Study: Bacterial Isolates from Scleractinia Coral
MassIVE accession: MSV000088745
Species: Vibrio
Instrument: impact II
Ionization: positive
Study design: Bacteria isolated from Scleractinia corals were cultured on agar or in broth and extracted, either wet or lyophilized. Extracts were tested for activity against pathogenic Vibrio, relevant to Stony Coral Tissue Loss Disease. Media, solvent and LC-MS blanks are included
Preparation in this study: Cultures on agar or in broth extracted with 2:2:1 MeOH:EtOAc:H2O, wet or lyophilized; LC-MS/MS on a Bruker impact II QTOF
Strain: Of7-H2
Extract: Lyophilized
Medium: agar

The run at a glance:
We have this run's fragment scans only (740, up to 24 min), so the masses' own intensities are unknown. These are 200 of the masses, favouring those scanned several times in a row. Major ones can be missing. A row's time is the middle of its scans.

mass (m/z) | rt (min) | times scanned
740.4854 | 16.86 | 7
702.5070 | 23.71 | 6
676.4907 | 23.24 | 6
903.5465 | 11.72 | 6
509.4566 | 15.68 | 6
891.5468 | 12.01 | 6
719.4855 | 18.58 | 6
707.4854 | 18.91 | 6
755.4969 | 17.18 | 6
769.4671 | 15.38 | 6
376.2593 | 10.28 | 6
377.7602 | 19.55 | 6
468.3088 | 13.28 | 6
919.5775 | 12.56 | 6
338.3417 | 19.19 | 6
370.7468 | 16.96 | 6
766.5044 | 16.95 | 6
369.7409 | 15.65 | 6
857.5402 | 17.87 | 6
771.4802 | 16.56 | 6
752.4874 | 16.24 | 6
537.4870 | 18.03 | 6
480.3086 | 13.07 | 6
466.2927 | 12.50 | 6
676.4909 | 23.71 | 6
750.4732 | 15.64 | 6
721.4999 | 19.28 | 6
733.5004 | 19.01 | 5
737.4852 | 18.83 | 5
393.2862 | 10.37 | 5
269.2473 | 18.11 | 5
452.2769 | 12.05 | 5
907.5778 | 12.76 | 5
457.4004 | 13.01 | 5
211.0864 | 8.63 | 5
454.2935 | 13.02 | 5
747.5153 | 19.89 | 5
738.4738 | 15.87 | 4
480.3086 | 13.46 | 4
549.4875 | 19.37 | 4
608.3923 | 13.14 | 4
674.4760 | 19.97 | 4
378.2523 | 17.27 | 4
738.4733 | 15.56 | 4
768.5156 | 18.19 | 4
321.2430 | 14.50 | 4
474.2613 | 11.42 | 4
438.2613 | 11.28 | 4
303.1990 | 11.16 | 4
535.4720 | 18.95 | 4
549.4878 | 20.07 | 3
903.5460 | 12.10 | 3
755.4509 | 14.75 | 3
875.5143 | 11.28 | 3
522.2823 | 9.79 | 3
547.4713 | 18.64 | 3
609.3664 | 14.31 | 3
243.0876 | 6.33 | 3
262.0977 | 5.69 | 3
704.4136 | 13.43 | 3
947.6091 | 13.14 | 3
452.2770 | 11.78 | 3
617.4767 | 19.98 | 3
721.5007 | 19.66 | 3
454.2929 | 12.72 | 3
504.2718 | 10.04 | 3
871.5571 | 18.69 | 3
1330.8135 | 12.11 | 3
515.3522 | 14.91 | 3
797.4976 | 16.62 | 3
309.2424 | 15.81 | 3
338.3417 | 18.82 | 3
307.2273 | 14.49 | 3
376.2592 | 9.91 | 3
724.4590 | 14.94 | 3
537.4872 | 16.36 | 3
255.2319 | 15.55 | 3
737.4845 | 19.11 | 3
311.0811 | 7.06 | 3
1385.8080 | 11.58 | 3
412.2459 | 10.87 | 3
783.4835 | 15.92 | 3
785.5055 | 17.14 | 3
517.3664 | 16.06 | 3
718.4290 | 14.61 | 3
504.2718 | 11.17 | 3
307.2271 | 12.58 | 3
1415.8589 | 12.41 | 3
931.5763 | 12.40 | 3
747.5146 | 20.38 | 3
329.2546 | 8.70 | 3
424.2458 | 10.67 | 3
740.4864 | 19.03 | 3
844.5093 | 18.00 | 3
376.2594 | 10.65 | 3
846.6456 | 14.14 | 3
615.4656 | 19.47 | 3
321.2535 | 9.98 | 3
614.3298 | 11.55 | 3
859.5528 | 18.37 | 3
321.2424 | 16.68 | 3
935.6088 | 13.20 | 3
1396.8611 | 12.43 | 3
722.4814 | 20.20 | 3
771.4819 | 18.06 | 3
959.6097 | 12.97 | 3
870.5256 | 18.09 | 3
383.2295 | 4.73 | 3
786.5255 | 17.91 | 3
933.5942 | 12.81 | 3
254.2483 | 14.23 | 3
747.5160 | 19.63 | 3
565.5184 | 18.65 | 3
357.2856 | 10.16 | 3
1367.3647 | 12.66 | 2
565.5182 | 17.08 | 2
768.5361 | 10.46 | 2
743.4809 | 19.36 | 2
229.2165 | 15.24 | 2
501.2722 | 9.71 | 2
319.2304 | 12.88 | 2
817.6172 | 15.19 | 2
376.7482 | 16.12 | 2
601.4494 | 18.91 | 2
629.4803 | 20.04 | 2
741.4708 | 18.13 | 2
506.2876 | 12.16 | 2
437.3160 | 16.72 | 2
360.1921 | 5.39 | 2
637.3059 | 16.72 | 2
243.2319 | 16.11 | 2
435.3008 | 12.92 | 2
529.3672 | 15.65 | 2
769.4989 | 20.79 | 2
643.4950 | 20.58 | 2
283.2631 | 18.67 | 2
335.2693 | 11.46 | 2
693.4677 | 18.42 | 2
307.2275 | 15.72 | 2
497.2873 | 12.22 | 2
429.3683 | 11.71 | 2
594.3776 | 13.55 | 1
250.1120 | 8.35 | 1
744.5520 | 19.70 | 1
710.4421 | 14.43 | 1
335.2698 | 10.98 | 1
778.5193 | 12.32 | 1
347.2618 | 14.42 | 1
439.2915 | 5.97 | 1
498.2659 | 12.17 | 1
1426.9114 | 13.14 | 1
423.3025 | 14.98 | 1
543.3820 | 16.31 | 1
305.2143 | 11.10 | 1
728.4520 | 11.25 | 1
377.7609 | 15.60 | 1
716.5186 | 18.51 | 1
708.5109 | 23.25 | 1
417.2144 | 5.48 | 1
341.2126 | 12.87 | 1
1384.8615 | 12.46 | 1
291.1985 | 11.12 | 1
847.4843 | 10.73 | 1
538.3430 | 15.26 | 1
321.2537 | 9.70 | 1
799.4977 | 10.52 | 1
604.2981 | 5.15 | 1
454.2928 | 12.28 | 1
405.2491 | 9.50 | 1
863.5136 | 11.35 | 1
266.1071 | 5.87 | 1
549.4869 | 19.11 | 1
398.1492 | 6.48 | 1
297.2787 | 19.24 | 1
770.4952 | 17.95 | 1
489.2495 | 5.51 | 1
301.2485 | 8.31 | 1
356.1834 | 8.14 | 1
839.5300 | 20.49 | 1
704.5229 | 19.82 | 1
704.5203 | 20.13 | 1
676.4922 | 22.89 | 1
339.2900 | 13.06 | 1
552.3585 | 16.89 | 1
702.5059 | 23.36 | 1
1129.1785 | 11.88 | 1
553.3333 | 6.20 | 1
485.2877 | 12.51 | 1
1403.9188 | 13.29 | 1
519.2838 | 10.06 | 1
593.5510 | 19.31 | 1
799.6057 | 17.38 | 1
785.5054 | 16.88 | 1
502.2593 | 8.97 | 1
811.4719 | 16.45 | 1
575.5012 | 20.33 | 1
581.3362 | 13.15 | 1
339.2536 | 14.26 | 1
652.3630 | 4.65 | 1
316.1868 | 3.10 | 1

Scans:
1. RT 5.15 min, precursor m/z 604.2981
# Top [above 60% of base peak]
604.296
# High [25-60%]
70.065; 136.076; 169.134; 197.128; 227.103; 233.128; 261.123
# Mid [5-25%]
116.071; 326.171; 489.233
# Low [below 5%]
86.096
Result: Likely beta-casochemotide-1, CC(C)C(NC(=O)C1CCCN1C(=O)C(N)Cc1ccc(O)cc1)C(=O)NC(CCC(=O)O)C(=O)N1CCCC1C(=O)O or a close isomer (C29H41N5O9, [M+H]+). Estimated probability 0.75. Likely class: Polypeptides.
Peaks:
  m/z 604.296 precursor
  m/z 489.233 C24H33N4O7+
  m/z 326.171 C15H24N3O5+
  m/z 261.123 C14H17N2O3+
  m/z 233.128 C13H17N2O2+
  m/z 227.103 C10H15N2O4+
  m/z 197.128 C10H17N2O2+
  m/z 169.134 C9H17N2O+
  m/z 136.076 C8H10NO+
  m/z 116.071 C5H10NO2+
  m/z 86.096 C5H12N+
  m/z 70.065 C4H8N+

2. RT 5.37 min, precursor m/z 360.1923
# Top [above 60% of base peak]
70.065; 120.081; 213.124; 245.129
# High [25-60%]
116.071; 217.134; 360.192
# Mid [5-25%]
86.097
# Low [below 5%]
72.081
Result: Likely Phe-Pro-Pro, NC(Cc1ccccc1)C(=O)N1CCCC1C(=O)N1CCCC1C(=O)O or a close isomer (C19H25N3O4, [M+H]+). Estimated probability 0.74. Likely class: Polypeptides.
Peaks:
  m/z 360.192 precursor
  m/z 245.129 C14H17N2O2+
  m/z 217.134 C13H17N2O+
  m/z 213.124 C10H17N2O3+
  m/z 120.081 C8H10N+
  m/z 116.071 C5H10NO2+
  m/z 86.097 C5H12N+
  m/z 72.081 C4H10N+
  m/z 70.065 C4H8N+

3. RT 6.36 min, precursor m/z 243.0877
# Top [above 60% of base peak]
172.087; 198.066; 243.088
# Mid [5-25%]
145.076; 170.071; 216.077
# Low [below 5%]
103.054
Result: [M+H]+ of lumichrome (C12H10N4O2); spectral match. Cc1cc2nc3nc(O)nc(O)c3nc2cc1C.
Peaks:
  m/z 243.088 precursor
  m/z 216.077 C11H10N3O2+
  m/z 198.066 C11H8N3O+
  m/z 172.087 C10H10N3+
  m/z 170.071 C10H8N3+
  m/z 145.076 C9H9N2+
  m/z 103.054 C8H7+

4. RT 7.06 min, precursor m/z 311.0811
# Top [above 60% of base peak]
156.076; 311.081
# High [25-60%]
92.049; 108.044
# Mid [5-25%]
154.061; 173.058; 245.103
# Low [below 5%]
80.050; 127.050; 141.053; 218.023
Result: [M+H]+ of Sulfadimethoxine (C12H14N4O4S); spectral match. S(=O)(=O)(Nc1cc(OC)nc(OC)n1)c1ccc(N)cc1.
Peaks:
  m/z 311.081 precursor
  m/z 245.103 C12H13N4O2+
  m/z 218.023 C6H8N3O4S+
  m/z 156.076 C6H10N3O2+
  m/z 154.061 C6H8N3O2+
  m/z 127.050 C5H7N2O2+
  m/z 108.044 C6H6NO+
  m/z 92.049 C6H6N+
  m/z 80.050 C5H6N+

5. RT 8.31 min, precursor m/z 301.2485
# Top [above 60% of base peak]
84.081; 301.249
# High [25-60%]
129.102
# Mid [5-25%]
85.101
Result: [M+H]+ of C16H32N2O3; a weak lead is Lys-C10:0, CCCCCCCCCC(=O)NC(CCCCN)C(=O)O or something close to it. Estimated probability 0.61. Likely class: Carboxylic acids and derivatives.
Chance of each structure for C16H32N2O3 [M+H]+:
  Lys-C10:0, CCCCCCCCCC(=O)NC(CCCCN)C(=O)O (0.39)
  C10:0 N-Acyl Lysine, CCCCCCCCCC(=O)NCCCCC(N)C(=O)O (0.19)
  none of these (0.42)
Peaks:
  m/z 301.249 precursor
  m/z 129.102 C6H13N2O+
  m/z 85.101 C6H13+
  m/z 84.081 C5H10N+

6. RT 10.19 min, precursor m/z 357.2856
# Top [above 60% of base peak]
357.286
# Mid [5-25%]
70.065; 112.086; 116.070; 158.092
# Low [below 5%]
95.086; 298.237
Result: C18H36N4O3, [M+H]+: Arg-C12:0 or an isomer (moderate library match). CCCCCCCCCCCC(=O)NC(CCCN=C(N)N)C(=O)O Chain, branch and double-bond positions are not determined.
Peaks:
  m/z 357.286 precursor
  m/z 298.237 C17H32NO3+
  m/z 158.092 C6H12N3O2+
  m/z 116.070 C5H10NO2+
  m/z 112.086 C5H10N3+
  m/z 95.086 C7H11+
  m/z 70.065 C4H8N+

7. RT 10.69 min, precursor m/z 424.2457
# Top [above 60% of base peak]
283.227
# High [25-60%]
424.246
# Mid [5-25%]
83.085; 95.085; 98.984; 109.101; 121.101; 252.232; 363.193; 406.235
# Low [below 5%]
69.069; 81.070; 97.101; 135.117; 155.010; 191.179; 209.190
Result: lysophosphatidylethanolamine; LPE 14:1; C19H38NO7P; [M+H]+.
Peaks:
  m/z 424.246 precursor
  m/z 406.235 C19H37NO6P+
  m/z 363.193 C17H32O6P+
  m/z 283.227 C17H31O3+
  m/z 252.232 C16H30NO+
  m/z 155.010 C3H8O5P+
  m/z 135.117 C10H15+
  m/z 121.101 C9H13+
  m/z 109.101 C8H13+
  m/z 98.984 H4O4P+
  m/z 95.085 C7H11+
  m/z 83.085 C6H11+
  m/z 81.070 C6H9+

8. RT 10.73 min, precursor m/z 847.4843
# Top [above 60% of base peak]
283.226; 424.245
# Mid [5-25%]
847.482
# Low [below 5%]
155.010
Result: Comes out with scan 7, and together they fit one molecule, C19H38NO7P, as [M+H]+ there and [2M+H]+ here. A weak lead: LPE 14:1, C19H38NO7P, [2M+H]+. Another ion of the same compound would help confirm this. Estimated probability 0.51.
Peaks:
  m/z 847.482 precursor
  m/z 424.245 C19H39NO7P+
  m/z 283.226 C17H31O3+

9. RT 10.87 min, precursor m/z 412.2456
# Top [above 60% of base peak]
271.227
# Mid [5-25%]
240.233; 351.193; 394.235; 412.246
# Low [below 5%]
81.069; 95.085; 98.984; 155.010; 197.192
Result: [M+H]+ of LPE 13:0, C18H38NO7P (rule-based lipid annotation). The spectrum gives chain length, not branching or attachment site.
Peaks:
  m/z 412.246 precursor
  m/z 394.235 C18H37NO6P+
  m/z 351.193 C16H32O6P+
  m/z 271.227 C16H31O3+
  m/z 240.233 C15H30NO+
  m/z 95.085 C7H11+

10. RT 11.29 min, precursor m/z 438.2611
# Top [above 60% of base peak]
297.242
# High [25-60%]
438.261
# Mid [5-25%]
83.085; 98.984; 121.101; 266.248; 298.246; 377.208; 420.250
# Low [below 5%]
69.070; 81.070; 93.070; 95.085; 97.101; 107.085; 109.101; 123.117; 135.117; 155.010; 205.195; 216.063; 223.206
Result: [M+H]+ of LPE 15:1, C20H40NO7P (rule-based lipid annotation).
Peaks:
  m/z 438.261 precursor
  m/z 420.250 C20H39NO6P+
  m/z 377.208 C18H34O6P+
  m/z 297.242 C18H33O3+
  m/z 266.248 C17H32NO+
  m/z 216.063 C5H15NO6P+
  m/z 135.117 C10H15+
  m/z 121.101 C9H13+
  m/z 98.984 H4O4P+
  m/z 95.085 C7H11+
  m/z 83.085 C6H11+
  m/z 81.070 C6H9+

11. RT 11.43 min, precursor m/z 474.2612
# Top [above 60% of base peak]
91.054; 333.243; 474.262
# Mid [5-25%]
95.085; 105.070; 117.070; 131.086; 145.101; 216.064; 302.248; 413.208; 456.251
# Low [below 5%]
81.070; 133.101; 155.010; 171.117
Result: [M+H]+ of LPE 18:4, C23H40NO7P (rule-based lipid annotation). The chain is known only by its carbons and double bonds.
Peaks:
  m/z 474.262 precursor
  m/z 456.251 C23H39NO6P+
  m/z 413.208 C21H34O6P+
  m/z 333.243 C21H33O3+
  m/z 302.248 C20H32NO+
  m/z 216.064 C5H15NO6P+
  m/z 155.010 C3H8O5P+
  m/z 145.101 C11H13+
  m/z 131.086 C10H11+
  m/z 117.070 C9H9+
  m/z 105.070 C8H9+
  m/z 95.085 C7H11+
  m/z 91.054 C7H7+
  m/z 81.070 C6H9+

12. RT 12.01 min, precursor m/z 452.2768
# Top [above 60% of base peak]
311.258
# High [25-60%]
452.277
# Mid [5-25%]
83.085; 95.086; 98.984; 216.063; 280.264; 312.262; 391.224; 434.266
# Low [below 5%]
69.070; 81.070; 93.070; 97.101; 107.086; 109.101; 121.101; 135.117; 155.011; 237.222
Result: lysophosphatidylethanolamine; LPE 16:1; C21H42NO7P; [M+H]+.
Peaks:
  m/z 452.277 precursor
  m/z 434.266 C21H41NO6P+
  m/z 391.224 C19H36O6P+
  m/z 311.258 C19H35O3+
  m/z 280.264 C18H34NO+
  m/z 216.063 C5H15NO6P+
  m/z 135.117 C10H15+
  m/z 121.101 C9H13+
  m/z 98.984 H4O4P+
  m/z 97.101 C7H13+
  m/z 95.086 C7H11+
  m/z 83.085 C6H11+
  m/z 81.070 C6H9+

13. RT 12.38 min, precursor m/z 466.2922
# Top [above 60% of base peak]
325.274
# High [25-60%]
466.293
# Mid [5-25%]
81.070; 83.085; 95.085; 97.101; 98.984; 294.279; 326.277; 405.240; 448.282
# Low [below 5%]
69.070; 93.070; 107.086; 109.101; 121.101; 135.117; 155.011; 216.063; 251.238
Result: LPE 17:1, C22H44NO7P, [M+H]+; lysophosphatidylethanolamine by its class-specific fragments.
Peaks:
  m/z 466.293 precursor
  m/z 448.282 C22H43NO6P+
  m/z 405.240 C20H38O6P+
  m/z 325.274 C20H37O3+
  m/z 294.279 C19H36NO+
  m/z 216.063 C5H15NO6P+
  m/z 155.011 C3H8O5P+
  m/z 121.101 C9H13+
  m/z 98.984 H4O4P+
  m/z 97.101 C7H13+
  m/z 95.085 C7H11+
  m/z 83.085 C6H11+
  m/z 81.070 C6H9+

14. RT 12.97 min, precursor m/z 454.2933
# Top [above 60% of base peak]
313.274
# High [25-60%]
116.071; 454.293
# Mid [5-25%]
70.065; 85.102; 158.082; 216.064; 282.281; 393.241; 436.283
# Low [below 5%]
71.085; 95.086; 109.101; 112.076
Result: lysophosphatidylethanolamine; LPE 16:0; C21H44NO7P; [M+H]+. Branching and the place of the chain on the backbone are not determined.
Peaks:
  m/z 454.293 precursor
  m/z 436.283 C21H43NO6P+
  m/z 393.241 C19H38O6P+
  m/z 313.274 C19H37O3+
  m/z 116.071 C5H10NO2+
  m/z 109.101 C8H13+
  m/z 95.086 C7H11+
  m/z 85.102 C6H13+
  m/z 70.065 C4H8N+

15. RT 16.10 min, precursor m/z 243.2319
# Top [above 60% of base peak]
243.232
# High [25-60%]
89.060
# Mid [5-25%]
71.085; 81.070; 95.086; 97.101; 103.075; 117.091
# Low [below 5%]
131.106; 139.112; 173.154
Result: Likely Pentadecanoic acid, CCCCCCCCCCCCCCC(=O)O or a close isomer (C15H30O2, [M+H]+). Estimated probability 0.74.
Chance of each structure for C15H30O2 [M+H]+:
  Pentadecanoic acid, CCCCCCCCCCCCCCC(=O)O (0.39)
  Methyl tetradecanoate, CCCCCCCCCCCCCC(=O)OC (0.07)
  none of these (0.54)
Peaks:
  m/z 243.232 precursor
  m/z 173.154 C10H21O2+
  m/z 131.106 C7H15O2+
  m/z 117.091 C6H13O2+
  m/z 103.075 C5H11O2+
  m/z 97.101 C7H13+
  m/z 95.086 C7H11+
  m/z 81.070 C6H9+
  m/z 71.085 C5H11+

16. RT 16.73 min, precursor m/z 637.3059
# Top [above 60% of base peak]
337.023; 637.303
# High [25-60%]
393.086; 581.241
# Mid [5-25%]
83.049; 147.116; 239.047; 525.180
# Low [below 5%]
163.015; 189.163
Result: [M+H]+ of C33H50O8P2; best candidate, uncertain: CC(C)(C)c1ccc(OP2(=O)OCC3(CO2)COP(=O)(Oc2ccc(C(C)(C)C)cc2C(C)(C)C)OC3)c(C(C)(C)C)c1. Estimated probability 0.63.
Chance of each structure for C33H50O8P2 [M+H]+:
  CC(C)(C)c1ccc(OP2(=O)OCC3(CO2)COP(=O)(Oc2ccc(C(C)(C)C)cc2C(C)(C)C)OC3)c(C(C)(C)C)c1 (0.63)
  none of these (0.37)
Peaks:
  m/z 637.303 precursor
  m/z 581.241 C29H43O8P2+
  m/z 525.180 C25H35O8P2+
  m/z 393.086 C15H23O8P2+
  m/z 337.023 C11H15O8P2+
  m/z 239.047 C11H12O4P+
  m/z 189.163 C14H21+
  m/z 163.015 C5H8O4P+
  m/z 147.116 C11H15+
  m/z 83.049 C5H7O+

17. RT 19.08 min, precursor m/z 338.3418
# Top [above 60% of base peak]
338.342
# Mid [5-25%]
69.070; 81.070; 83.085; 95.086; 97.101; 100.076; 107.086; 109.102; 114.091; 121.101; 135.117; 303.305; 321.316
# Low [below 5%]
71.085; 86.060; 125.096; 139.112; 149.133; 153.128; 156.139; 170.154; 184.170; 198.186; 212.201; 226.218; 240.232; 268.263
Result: Level 3: C22H43NO | [M+H]+ | FA 22:1 amide or isomer.
Peaks:
  m/z 338.342 precursor
  m/z 321.316 C22H41O+
  m/z 303.305 C22H39+
  m/z 268.263 C17H34NO+
  m/z 240.232 C15H30NO+
  m/z 212.201 C13H26NO+
  m/z 198.186 C12H24NO+
  m/z 170.154 C10H20NO+
  m/z 156.139 C9H18NO+
  m/z 149.133 C11H17+
  m/z 139.112 C9H15O+
  m/z 135.117 C10H15+
  m/z 125.096 C8H13O+
  m/z 121.101 C9H13+
  m/z 114.091 C6H12NO+
  m/z 109.102 C8H13+
  m/z 107.086 C8H11+
  m/z 100.076 C5H10NO+
  m/z 97.101 C7H13+
  m/z 95.086 C7H11+
  m/z 86.060 C4H8NO+
  m/z 83.085 C6H11+
  m/z 81.070 C6H9+
  m/z 71.085 C5H11+
  m/z 69.070 C5H9+

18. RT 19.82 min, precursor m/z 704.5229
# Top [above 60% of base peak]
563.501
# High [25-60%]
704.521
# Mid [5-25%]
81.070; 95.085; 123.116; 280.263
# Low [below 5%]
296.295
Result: Lipid: PE 33:1 (C38H74NO8P, [M+H]+).
Peaks:
  m/z 704.521 precursor
  m/z 563.501 C36H67O4+
  m/z 296.295 C19H38NO+
  m/z 280.263 C18H34NO+
  m/z 123.116 C9H15+
  m/z 95.085 C7H11+
  m/z 81.070 C6H9+

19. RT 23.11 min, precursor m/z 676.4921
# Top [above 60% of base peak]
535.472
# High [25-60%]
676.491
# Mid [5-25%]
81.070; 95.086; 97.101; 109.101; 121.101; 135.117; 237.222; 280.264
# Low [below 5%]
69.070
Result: Fragments are those of a phosphatidylethanolamine. Mass fits PE 31:1, C36H70NO8P, as [M+H]+.
Peaks:
  m/z 676.491 precursor
  m/z 535.472 C34H63O4+
  m/z 237.222 C16H29O+
  m/z 135.117 C10H15+
  m/z 121.101 C9H13+
  m/z 109.101 C8H13+
  m/z 97.101 C7H13+
  m/z 95.086 C7H11+
  m/z 81.070 C6H9+
  m/z 69.070 C5H9+

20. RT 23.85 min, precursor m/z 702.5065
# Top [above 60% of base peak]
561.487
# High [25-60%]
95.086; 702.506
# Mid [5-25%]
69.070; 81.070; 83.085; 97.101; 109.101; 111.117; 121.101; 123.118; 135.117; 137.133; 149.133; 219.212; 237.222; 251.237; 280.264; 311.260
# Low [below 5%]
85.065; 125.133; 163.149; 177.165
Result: phosphatidylethanolamine; PE 33:2; C38H72NO8P; [M+H]+.
Peaks:
  m/z 702.506 precursor
  m/z 561.487 C36H65O4+
  m/z 280.264 C18H34NO+
  m/z 251.237 C17H31O+
  m/z 237.222 C16H29O+
  m/z 149.133 C11H17+
  m/z 137.133 C10H17+
  m/z 135.117 C10H15+
  m/z 123.118 C9H15+
  m/z 121.101 C9H13+
  m/z 111.117 C8H15+
  m/z 109.101 C8H13+
  m/z 97.101 C7H13+
  m/z 95.086 C7H11+
  m/z 83.085 C6H11+
  m/z 81.070 C6H9+
  m/z 69.070 C5H9+

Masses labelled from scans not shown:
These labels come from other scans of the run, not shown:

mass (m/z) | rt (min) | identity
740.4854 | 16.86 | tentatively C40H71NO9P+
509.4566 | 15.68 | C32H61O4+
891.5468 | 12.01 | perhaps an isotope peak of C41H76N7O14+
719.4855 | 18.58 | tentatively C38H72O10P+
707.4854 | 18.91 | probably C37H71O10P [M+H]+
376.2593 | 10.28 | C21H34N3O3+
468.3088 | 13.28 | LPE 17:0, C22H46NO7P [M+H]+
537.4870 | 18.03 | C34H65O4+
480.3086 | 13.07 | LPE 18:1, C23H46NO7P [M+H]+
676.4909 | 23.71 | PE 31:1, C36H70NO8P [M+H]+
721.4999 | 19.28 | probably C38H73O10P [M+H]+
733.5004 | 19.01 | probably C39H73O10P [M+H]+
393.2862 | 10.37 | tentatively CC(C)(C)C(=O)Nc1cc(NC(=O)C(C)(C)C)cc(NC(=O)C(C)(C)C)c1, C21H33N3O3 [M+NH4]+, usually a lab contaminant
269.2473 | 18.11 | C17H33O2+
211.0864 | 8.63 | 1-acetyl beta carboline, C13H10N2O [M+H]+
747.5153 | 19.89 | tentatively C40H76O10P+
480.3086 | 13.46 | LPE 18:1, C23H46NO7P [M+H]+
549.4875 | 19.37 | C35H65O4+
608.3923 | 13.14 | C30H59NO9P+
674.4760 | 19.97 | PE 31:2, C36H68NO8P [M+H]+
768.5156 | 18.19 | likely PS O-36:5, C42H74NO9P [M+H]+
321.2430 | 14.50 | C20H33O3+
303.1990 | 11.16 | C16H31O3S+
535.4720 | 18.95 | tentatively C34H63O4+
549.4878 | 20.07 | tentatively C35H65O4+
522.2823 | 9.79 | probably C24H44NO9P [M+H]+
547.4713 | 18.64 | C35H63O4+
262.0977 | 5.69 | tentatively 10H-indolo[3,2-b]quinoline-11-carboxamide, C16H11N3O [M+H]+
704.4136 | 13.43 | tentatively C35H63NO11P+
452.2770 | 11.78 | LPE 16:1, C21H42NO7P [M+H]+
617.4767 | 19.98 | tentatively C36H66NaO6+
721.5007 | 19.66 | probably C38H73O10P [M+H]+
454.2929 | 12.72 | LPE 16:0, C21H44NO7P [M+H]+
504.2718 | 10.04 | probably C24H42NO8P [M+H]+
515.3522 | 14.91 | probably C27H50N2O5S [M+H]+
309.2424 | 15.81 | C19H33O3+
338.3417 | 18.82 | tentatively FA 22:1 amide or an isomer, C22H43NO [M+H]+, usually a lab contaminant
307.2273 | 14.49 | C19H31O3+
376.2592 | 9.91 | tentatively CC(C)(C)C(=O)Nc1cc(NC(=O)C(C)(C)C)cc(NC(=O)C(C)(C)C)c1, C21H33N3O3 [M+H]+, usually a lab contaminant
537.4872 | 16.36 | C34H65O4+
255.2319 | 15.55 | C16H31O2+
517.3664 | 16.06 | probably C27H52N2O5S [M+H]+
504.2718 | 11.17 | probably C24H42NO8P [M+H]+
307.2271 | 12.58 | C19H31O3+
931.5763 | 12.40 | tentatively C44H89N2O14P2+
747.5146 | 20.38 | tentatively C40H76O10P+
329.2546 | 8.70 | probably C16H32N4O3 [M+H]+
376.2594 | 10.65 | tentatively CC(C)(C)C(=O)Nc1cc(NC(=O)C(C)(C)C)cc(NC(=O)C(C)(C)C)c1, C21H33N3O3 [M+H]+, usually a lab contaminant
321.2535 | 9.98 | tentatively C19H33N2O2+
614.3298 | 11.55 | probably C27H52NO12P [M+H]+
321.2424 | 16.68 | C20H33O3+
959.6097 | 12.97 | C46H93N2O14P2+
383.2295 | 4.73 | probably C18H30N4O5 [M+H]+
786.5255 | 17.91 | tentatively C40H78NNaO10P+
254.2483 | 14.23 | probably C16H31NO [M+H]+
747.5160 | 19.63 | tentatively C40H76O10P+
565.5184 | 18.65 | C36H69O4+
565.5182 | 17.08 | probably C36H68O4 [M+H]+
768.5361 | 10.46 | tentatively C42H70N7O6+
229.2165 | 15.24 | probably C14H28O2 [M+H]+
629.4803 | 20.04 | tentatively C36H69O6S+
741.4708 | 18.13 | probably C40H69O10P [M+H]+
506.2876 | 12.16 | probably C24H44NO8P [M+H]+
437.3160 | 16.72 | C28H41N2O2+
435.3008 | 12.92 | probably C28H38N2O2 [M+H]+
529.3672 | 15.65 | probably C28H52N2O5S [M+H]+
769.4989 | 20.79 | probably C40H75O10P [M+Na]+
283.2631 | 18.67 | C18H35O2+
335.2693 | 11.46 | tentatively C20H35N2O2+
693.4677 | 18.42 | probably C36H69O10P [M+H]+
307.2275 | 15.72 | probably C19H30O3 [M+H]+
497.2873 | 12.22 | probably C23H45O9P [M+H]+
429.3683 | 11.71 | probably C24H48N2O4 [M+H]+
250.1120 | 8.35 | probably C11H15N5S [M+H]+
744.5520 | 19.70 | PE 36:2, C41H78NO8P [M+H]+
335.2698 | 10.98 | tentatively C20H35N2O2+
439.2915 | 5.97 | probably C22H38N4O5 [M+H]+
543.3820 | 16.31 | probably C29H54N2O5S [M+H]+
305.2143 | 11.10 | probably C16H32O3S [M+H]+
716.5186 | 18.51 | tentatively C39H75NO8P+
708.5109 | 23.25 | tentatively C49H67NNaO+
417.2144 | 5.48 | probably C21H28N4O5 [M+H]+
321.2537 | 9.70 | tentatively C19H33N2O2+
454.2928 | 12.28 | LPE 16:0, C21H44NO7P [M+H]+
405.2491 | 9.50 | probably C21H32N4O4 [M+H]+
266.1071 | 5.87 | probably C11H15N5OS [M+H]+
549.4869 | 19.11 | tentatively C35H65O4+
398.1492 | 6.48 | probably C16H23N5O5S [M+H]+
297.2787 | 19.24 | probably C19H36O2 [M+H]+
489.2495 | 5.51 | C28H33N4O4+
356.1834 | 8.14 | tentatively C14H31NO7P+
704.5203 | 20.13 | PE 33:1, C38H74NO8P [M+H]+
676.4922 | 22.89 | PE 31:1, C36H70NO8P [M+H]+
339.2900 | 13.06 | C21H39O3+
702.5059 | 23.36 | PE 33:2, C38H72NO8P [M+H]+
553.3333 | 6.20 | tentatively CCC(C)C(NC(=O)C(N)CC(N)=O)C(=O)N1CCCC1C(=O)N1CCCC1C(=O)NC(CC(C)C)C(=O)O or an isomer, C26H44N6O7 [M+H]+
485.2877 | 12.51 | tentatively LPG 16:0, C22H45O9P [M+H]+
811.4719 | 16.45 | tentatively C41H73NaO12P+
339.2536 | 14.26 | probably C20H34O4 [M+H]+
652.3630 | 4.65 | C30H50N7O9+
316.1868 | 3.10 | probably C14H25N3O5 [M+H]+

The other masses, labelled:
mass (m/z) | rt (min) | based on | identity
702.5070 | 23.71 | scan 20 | PE 33:2, C38H72NO8P [M+H]+
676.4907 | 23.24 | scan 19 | PE 31:1, C36H70NO8P [M+H]+
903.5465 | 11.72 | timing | probably [2M+H]+ of the molecule that gives 452.2770 (LPE 16:1)
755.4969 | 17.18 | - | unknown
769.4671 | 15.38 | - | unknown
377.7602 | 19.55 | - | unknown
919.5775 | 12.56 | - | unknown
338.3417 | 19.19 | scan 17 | tentatively FA 22:1 amide or an isomer, C22H43NO [M+H]+, usually a lab contaminant
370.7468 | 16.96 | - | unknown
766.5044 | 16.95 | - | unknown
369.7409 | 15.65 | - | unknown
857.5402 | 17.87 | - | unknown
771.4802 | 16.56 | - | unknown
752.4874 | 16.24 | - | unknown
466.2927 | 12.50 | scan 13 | LPE 17:1, C22H44NO7P [M+H]+
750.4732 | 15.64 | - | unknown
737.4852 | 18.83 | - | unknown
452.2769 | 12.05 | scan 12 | LPE 16:1, C21H42NO7P [M+H]+
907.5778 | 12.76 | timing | probably [2M+H]+ of the molecule that gives 454.2929 (LPE 16:0)
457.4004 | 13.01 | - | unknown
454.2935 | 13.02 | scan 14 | LPE 16:0, C21H44NO7P [M+H]+
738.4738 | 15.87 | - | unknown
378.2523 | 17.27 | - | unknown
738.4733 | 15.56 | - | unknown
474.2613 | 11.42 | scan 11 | LPE 18:4, C23H40NO7P [M+H]+
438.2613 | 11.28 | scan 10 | LPE 15:1, C20H40NO7P [M+H]+
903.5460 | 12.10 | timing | probably [2M+H]+ of the molecule that gives 452.2769 (LPE 16:1)
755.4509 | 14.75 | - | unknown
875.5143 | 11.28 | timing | probably [2M+H]+ of the molecule that gives 438.2613 (LPE 15:1)
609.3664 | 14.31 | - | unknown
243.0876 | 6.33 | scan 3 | putatively lumichrome, C12H10N4O2 [M+H]+
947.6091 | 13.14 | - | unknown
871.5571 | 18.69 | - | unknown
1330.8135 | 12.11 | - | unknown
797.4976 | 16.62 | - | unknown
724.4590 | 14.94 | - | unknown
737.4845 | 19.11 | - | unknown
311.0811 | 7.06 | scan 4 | putatively Sulfadimethoxine, C12H14N4O4S [M+H]+, often an added standard
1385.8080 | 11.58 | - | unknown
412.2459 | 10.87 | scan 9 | LPE 13:0, C18H38NO7P [M+H]+
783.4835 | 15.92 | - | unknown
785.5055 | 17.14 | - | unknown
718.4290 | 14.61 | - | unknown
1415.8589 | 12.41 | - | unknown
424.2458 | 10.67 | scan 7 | LPE 14:1, C19H38NO7P [M+H]+
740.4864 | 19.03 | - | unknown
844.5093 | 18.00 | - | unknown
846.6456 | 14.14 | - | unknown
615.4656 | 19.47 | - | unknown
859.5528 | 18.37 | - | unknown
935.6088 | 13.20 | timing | probably [2M+H]+ of the molecule that gives 468.3088 (LPE 17:0)
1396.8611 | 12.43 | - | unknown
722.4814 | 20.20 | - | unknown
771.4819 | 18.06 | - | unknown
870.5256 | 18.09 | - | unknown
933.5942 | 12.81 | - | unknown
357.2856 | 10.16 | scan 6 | tentatively Arg-C12:0 or an isomer, C18H36N4O3 [M+H]+
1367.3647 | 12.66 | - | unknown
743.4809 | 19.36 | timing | probably [M+Na]+ of the molecule that gives 721.4999 (C38H73O10P)
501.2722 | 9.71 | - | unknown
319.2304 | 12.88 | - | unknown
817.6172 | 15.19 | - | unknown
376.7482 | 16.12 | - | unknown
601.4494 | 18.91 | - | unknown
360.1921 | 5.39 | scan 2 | likely Phe-Pro-Pro or an isomer, C19H25N3O4 [M+H]+
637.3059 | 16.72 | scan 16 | tentatively CC(C)(C)c1ccc(OP2(=O)OCC3(CO2)COP(=O)(Oc2ccc(C(C)(C)C)cc2C(C)(C)C)OC3)c(C(C)(C)C)c1, C33H50O8P2 [M+H]+, usually a lab contaminant
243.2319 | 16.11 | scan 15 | likely Pentadecanoic acid or an isomer, C15H30O2 [M+H]+
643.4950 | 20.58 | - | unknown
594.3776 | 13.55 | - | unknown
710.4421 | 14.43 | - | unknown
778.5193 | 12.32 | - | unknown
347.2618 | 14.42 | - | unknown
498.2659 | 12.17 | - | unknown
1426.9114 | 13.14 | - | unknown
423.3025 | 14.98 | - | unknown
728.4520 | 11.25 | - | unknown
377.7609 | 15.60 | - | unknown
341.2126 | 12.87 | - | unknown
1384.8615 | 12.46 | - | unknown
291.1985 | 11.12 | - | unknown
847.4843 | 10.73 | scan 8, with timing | probably [2M+H]+ of the molecule that gives 424.2458 (LPE 14:1)
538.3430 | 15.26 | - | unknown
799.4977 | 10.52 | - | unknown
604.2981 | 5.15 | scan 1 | likely beta-casochemotide-1 or an isomer, C29H41N5O9 [M+H]+
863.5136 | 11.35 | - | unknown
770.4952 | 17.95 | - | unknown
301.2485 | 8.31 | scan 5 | tentatively Lys-C10:0 or an isomer, C16H32N2O3 [M+H]+
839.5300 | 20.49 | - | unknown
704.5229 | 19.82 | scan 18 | PE 33:1, C38H74NO8P [M+H]+
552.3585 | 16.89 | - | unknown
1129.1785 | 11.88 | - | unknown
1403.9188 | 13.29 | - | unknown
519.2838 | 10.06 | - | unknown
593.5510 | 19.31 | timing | probably [2M+H]+ of the molecule that gives 297.2787 (C19H36O2)
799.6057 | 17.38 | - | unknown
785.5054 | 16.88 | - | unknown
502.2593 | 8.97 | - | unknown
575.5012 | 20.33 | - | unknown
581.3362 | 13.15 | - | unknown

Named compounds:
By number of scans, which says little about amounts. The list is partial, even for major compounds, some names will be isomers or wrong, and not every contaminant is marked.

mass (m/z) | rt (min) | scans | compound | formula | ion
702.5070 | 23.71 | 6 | PE 33:2 | C38H72NO8P | [M+H]+
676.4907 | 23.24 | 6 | PE 31:1 | C36H70NO8P | [M+H]+
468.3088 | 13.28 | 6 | LPE 17:0 | C22H46NO7P | [M+H]+
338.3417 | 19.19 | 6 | tentatively FA 22:1 amide or an isomer, usually a lab contaminant | C22H43NO | [M+H]+
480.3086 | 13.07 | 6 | LPE 18:1 | C23H46NO7P | [M+H]+
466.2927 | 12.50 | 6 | LPE 17:1 | C22H44NO7P | [M+H]+
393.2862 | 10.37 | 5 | tentatively CC(C)(C)C(=O)Nc1cc(NC(=O)C(C)(C)C)cc(NC(=O)C(C)(C)C)c1, usually a lab contaminant | C21H33N3O3 | [M+NH4]+
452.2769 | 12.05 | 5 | LPE 16:1 | C21H42NO7P | [M+H]+
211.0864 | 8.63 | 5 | 1-acetyl beta carboline | C13H10N2O | [M+H]+
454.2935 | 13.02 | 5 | LPE 16:0 | C21H44NO7P | [M+H]+
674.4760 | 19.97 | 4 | PE 31:2 | C36H68NO8P | [M+H]+
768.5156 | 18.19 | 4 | likely PS O-36:5 | C42H74NO9P | [M+H]+
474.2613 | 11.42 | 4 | LPE 18:4 | C23H40NO7P | [M+H]+
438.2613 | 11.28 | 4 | LPE 15:1 | C20H40NO7P | [M+H]+
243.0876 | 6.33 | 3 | putatively lumichrome | C12H10N4O2 | [M+H]+
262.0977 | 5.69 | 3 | tentatively 10H-indolo[3,2-b]quinoline-11-carboxamide | C16H11N3O | [M+H]+
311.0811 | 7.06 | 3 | putatively Sulfadimethoxine, often an added standard | C12H14N4O4S | [M+H]+
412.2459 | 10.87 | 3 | LPE 13:0 | C18H38NO7P | [M+H]+
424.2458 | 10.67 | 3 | LPE 14:1 | C19H38NO7P | [M+H]+
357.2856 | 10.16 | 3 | tentatively Arg-C12:0 or an isomer | C18H36N4O3 | [M+H]+
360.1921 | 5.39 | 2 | likely Phe-Pro-Pro or an isomer | C19H25N3O4 | [M+H]+
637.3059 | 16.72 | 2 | tentatively CC(C)(C)c1ccc(OP2(=O)OCC3(CO2)COP(=O)(Oc2ccc(C(C)(C)C)cc2C(C)(C)C)OC3)c(C(C)(C)C)c1, usually a lab contaminant | C33H50O8P2 | [M+H]+
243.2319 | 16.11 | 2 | likely Pentadecanoic acid or an isomer | C15H30O2 | [M+H]+
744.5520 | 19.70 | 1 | PE 36:2 | C41H78NO8P | [M+H]+
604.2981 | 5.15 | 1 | likely beta-casochemotide-1 or an isomer | C29H41N5O9 | [M+H]+
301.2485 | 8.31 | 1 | tentatively Lys-C10:0 or an isomer | C16H32N2O3 | [M+H]+
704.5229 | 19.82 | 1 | PE 33:1 | C38H74NO8P | [M+H]+
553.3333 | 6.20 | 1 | tentatively CCC(C)C(NC(=O)C(N)CC(N)=O)C(=O)N1CCCC1C(=O)N1CCCC1C(=O)NC(CC(C)C)C(=O)O or an isomer | C26H44N6O7 | [M+H]+
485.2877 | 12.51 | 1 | tentatively LPG 16:0 | C22H45O9P | [M+H]+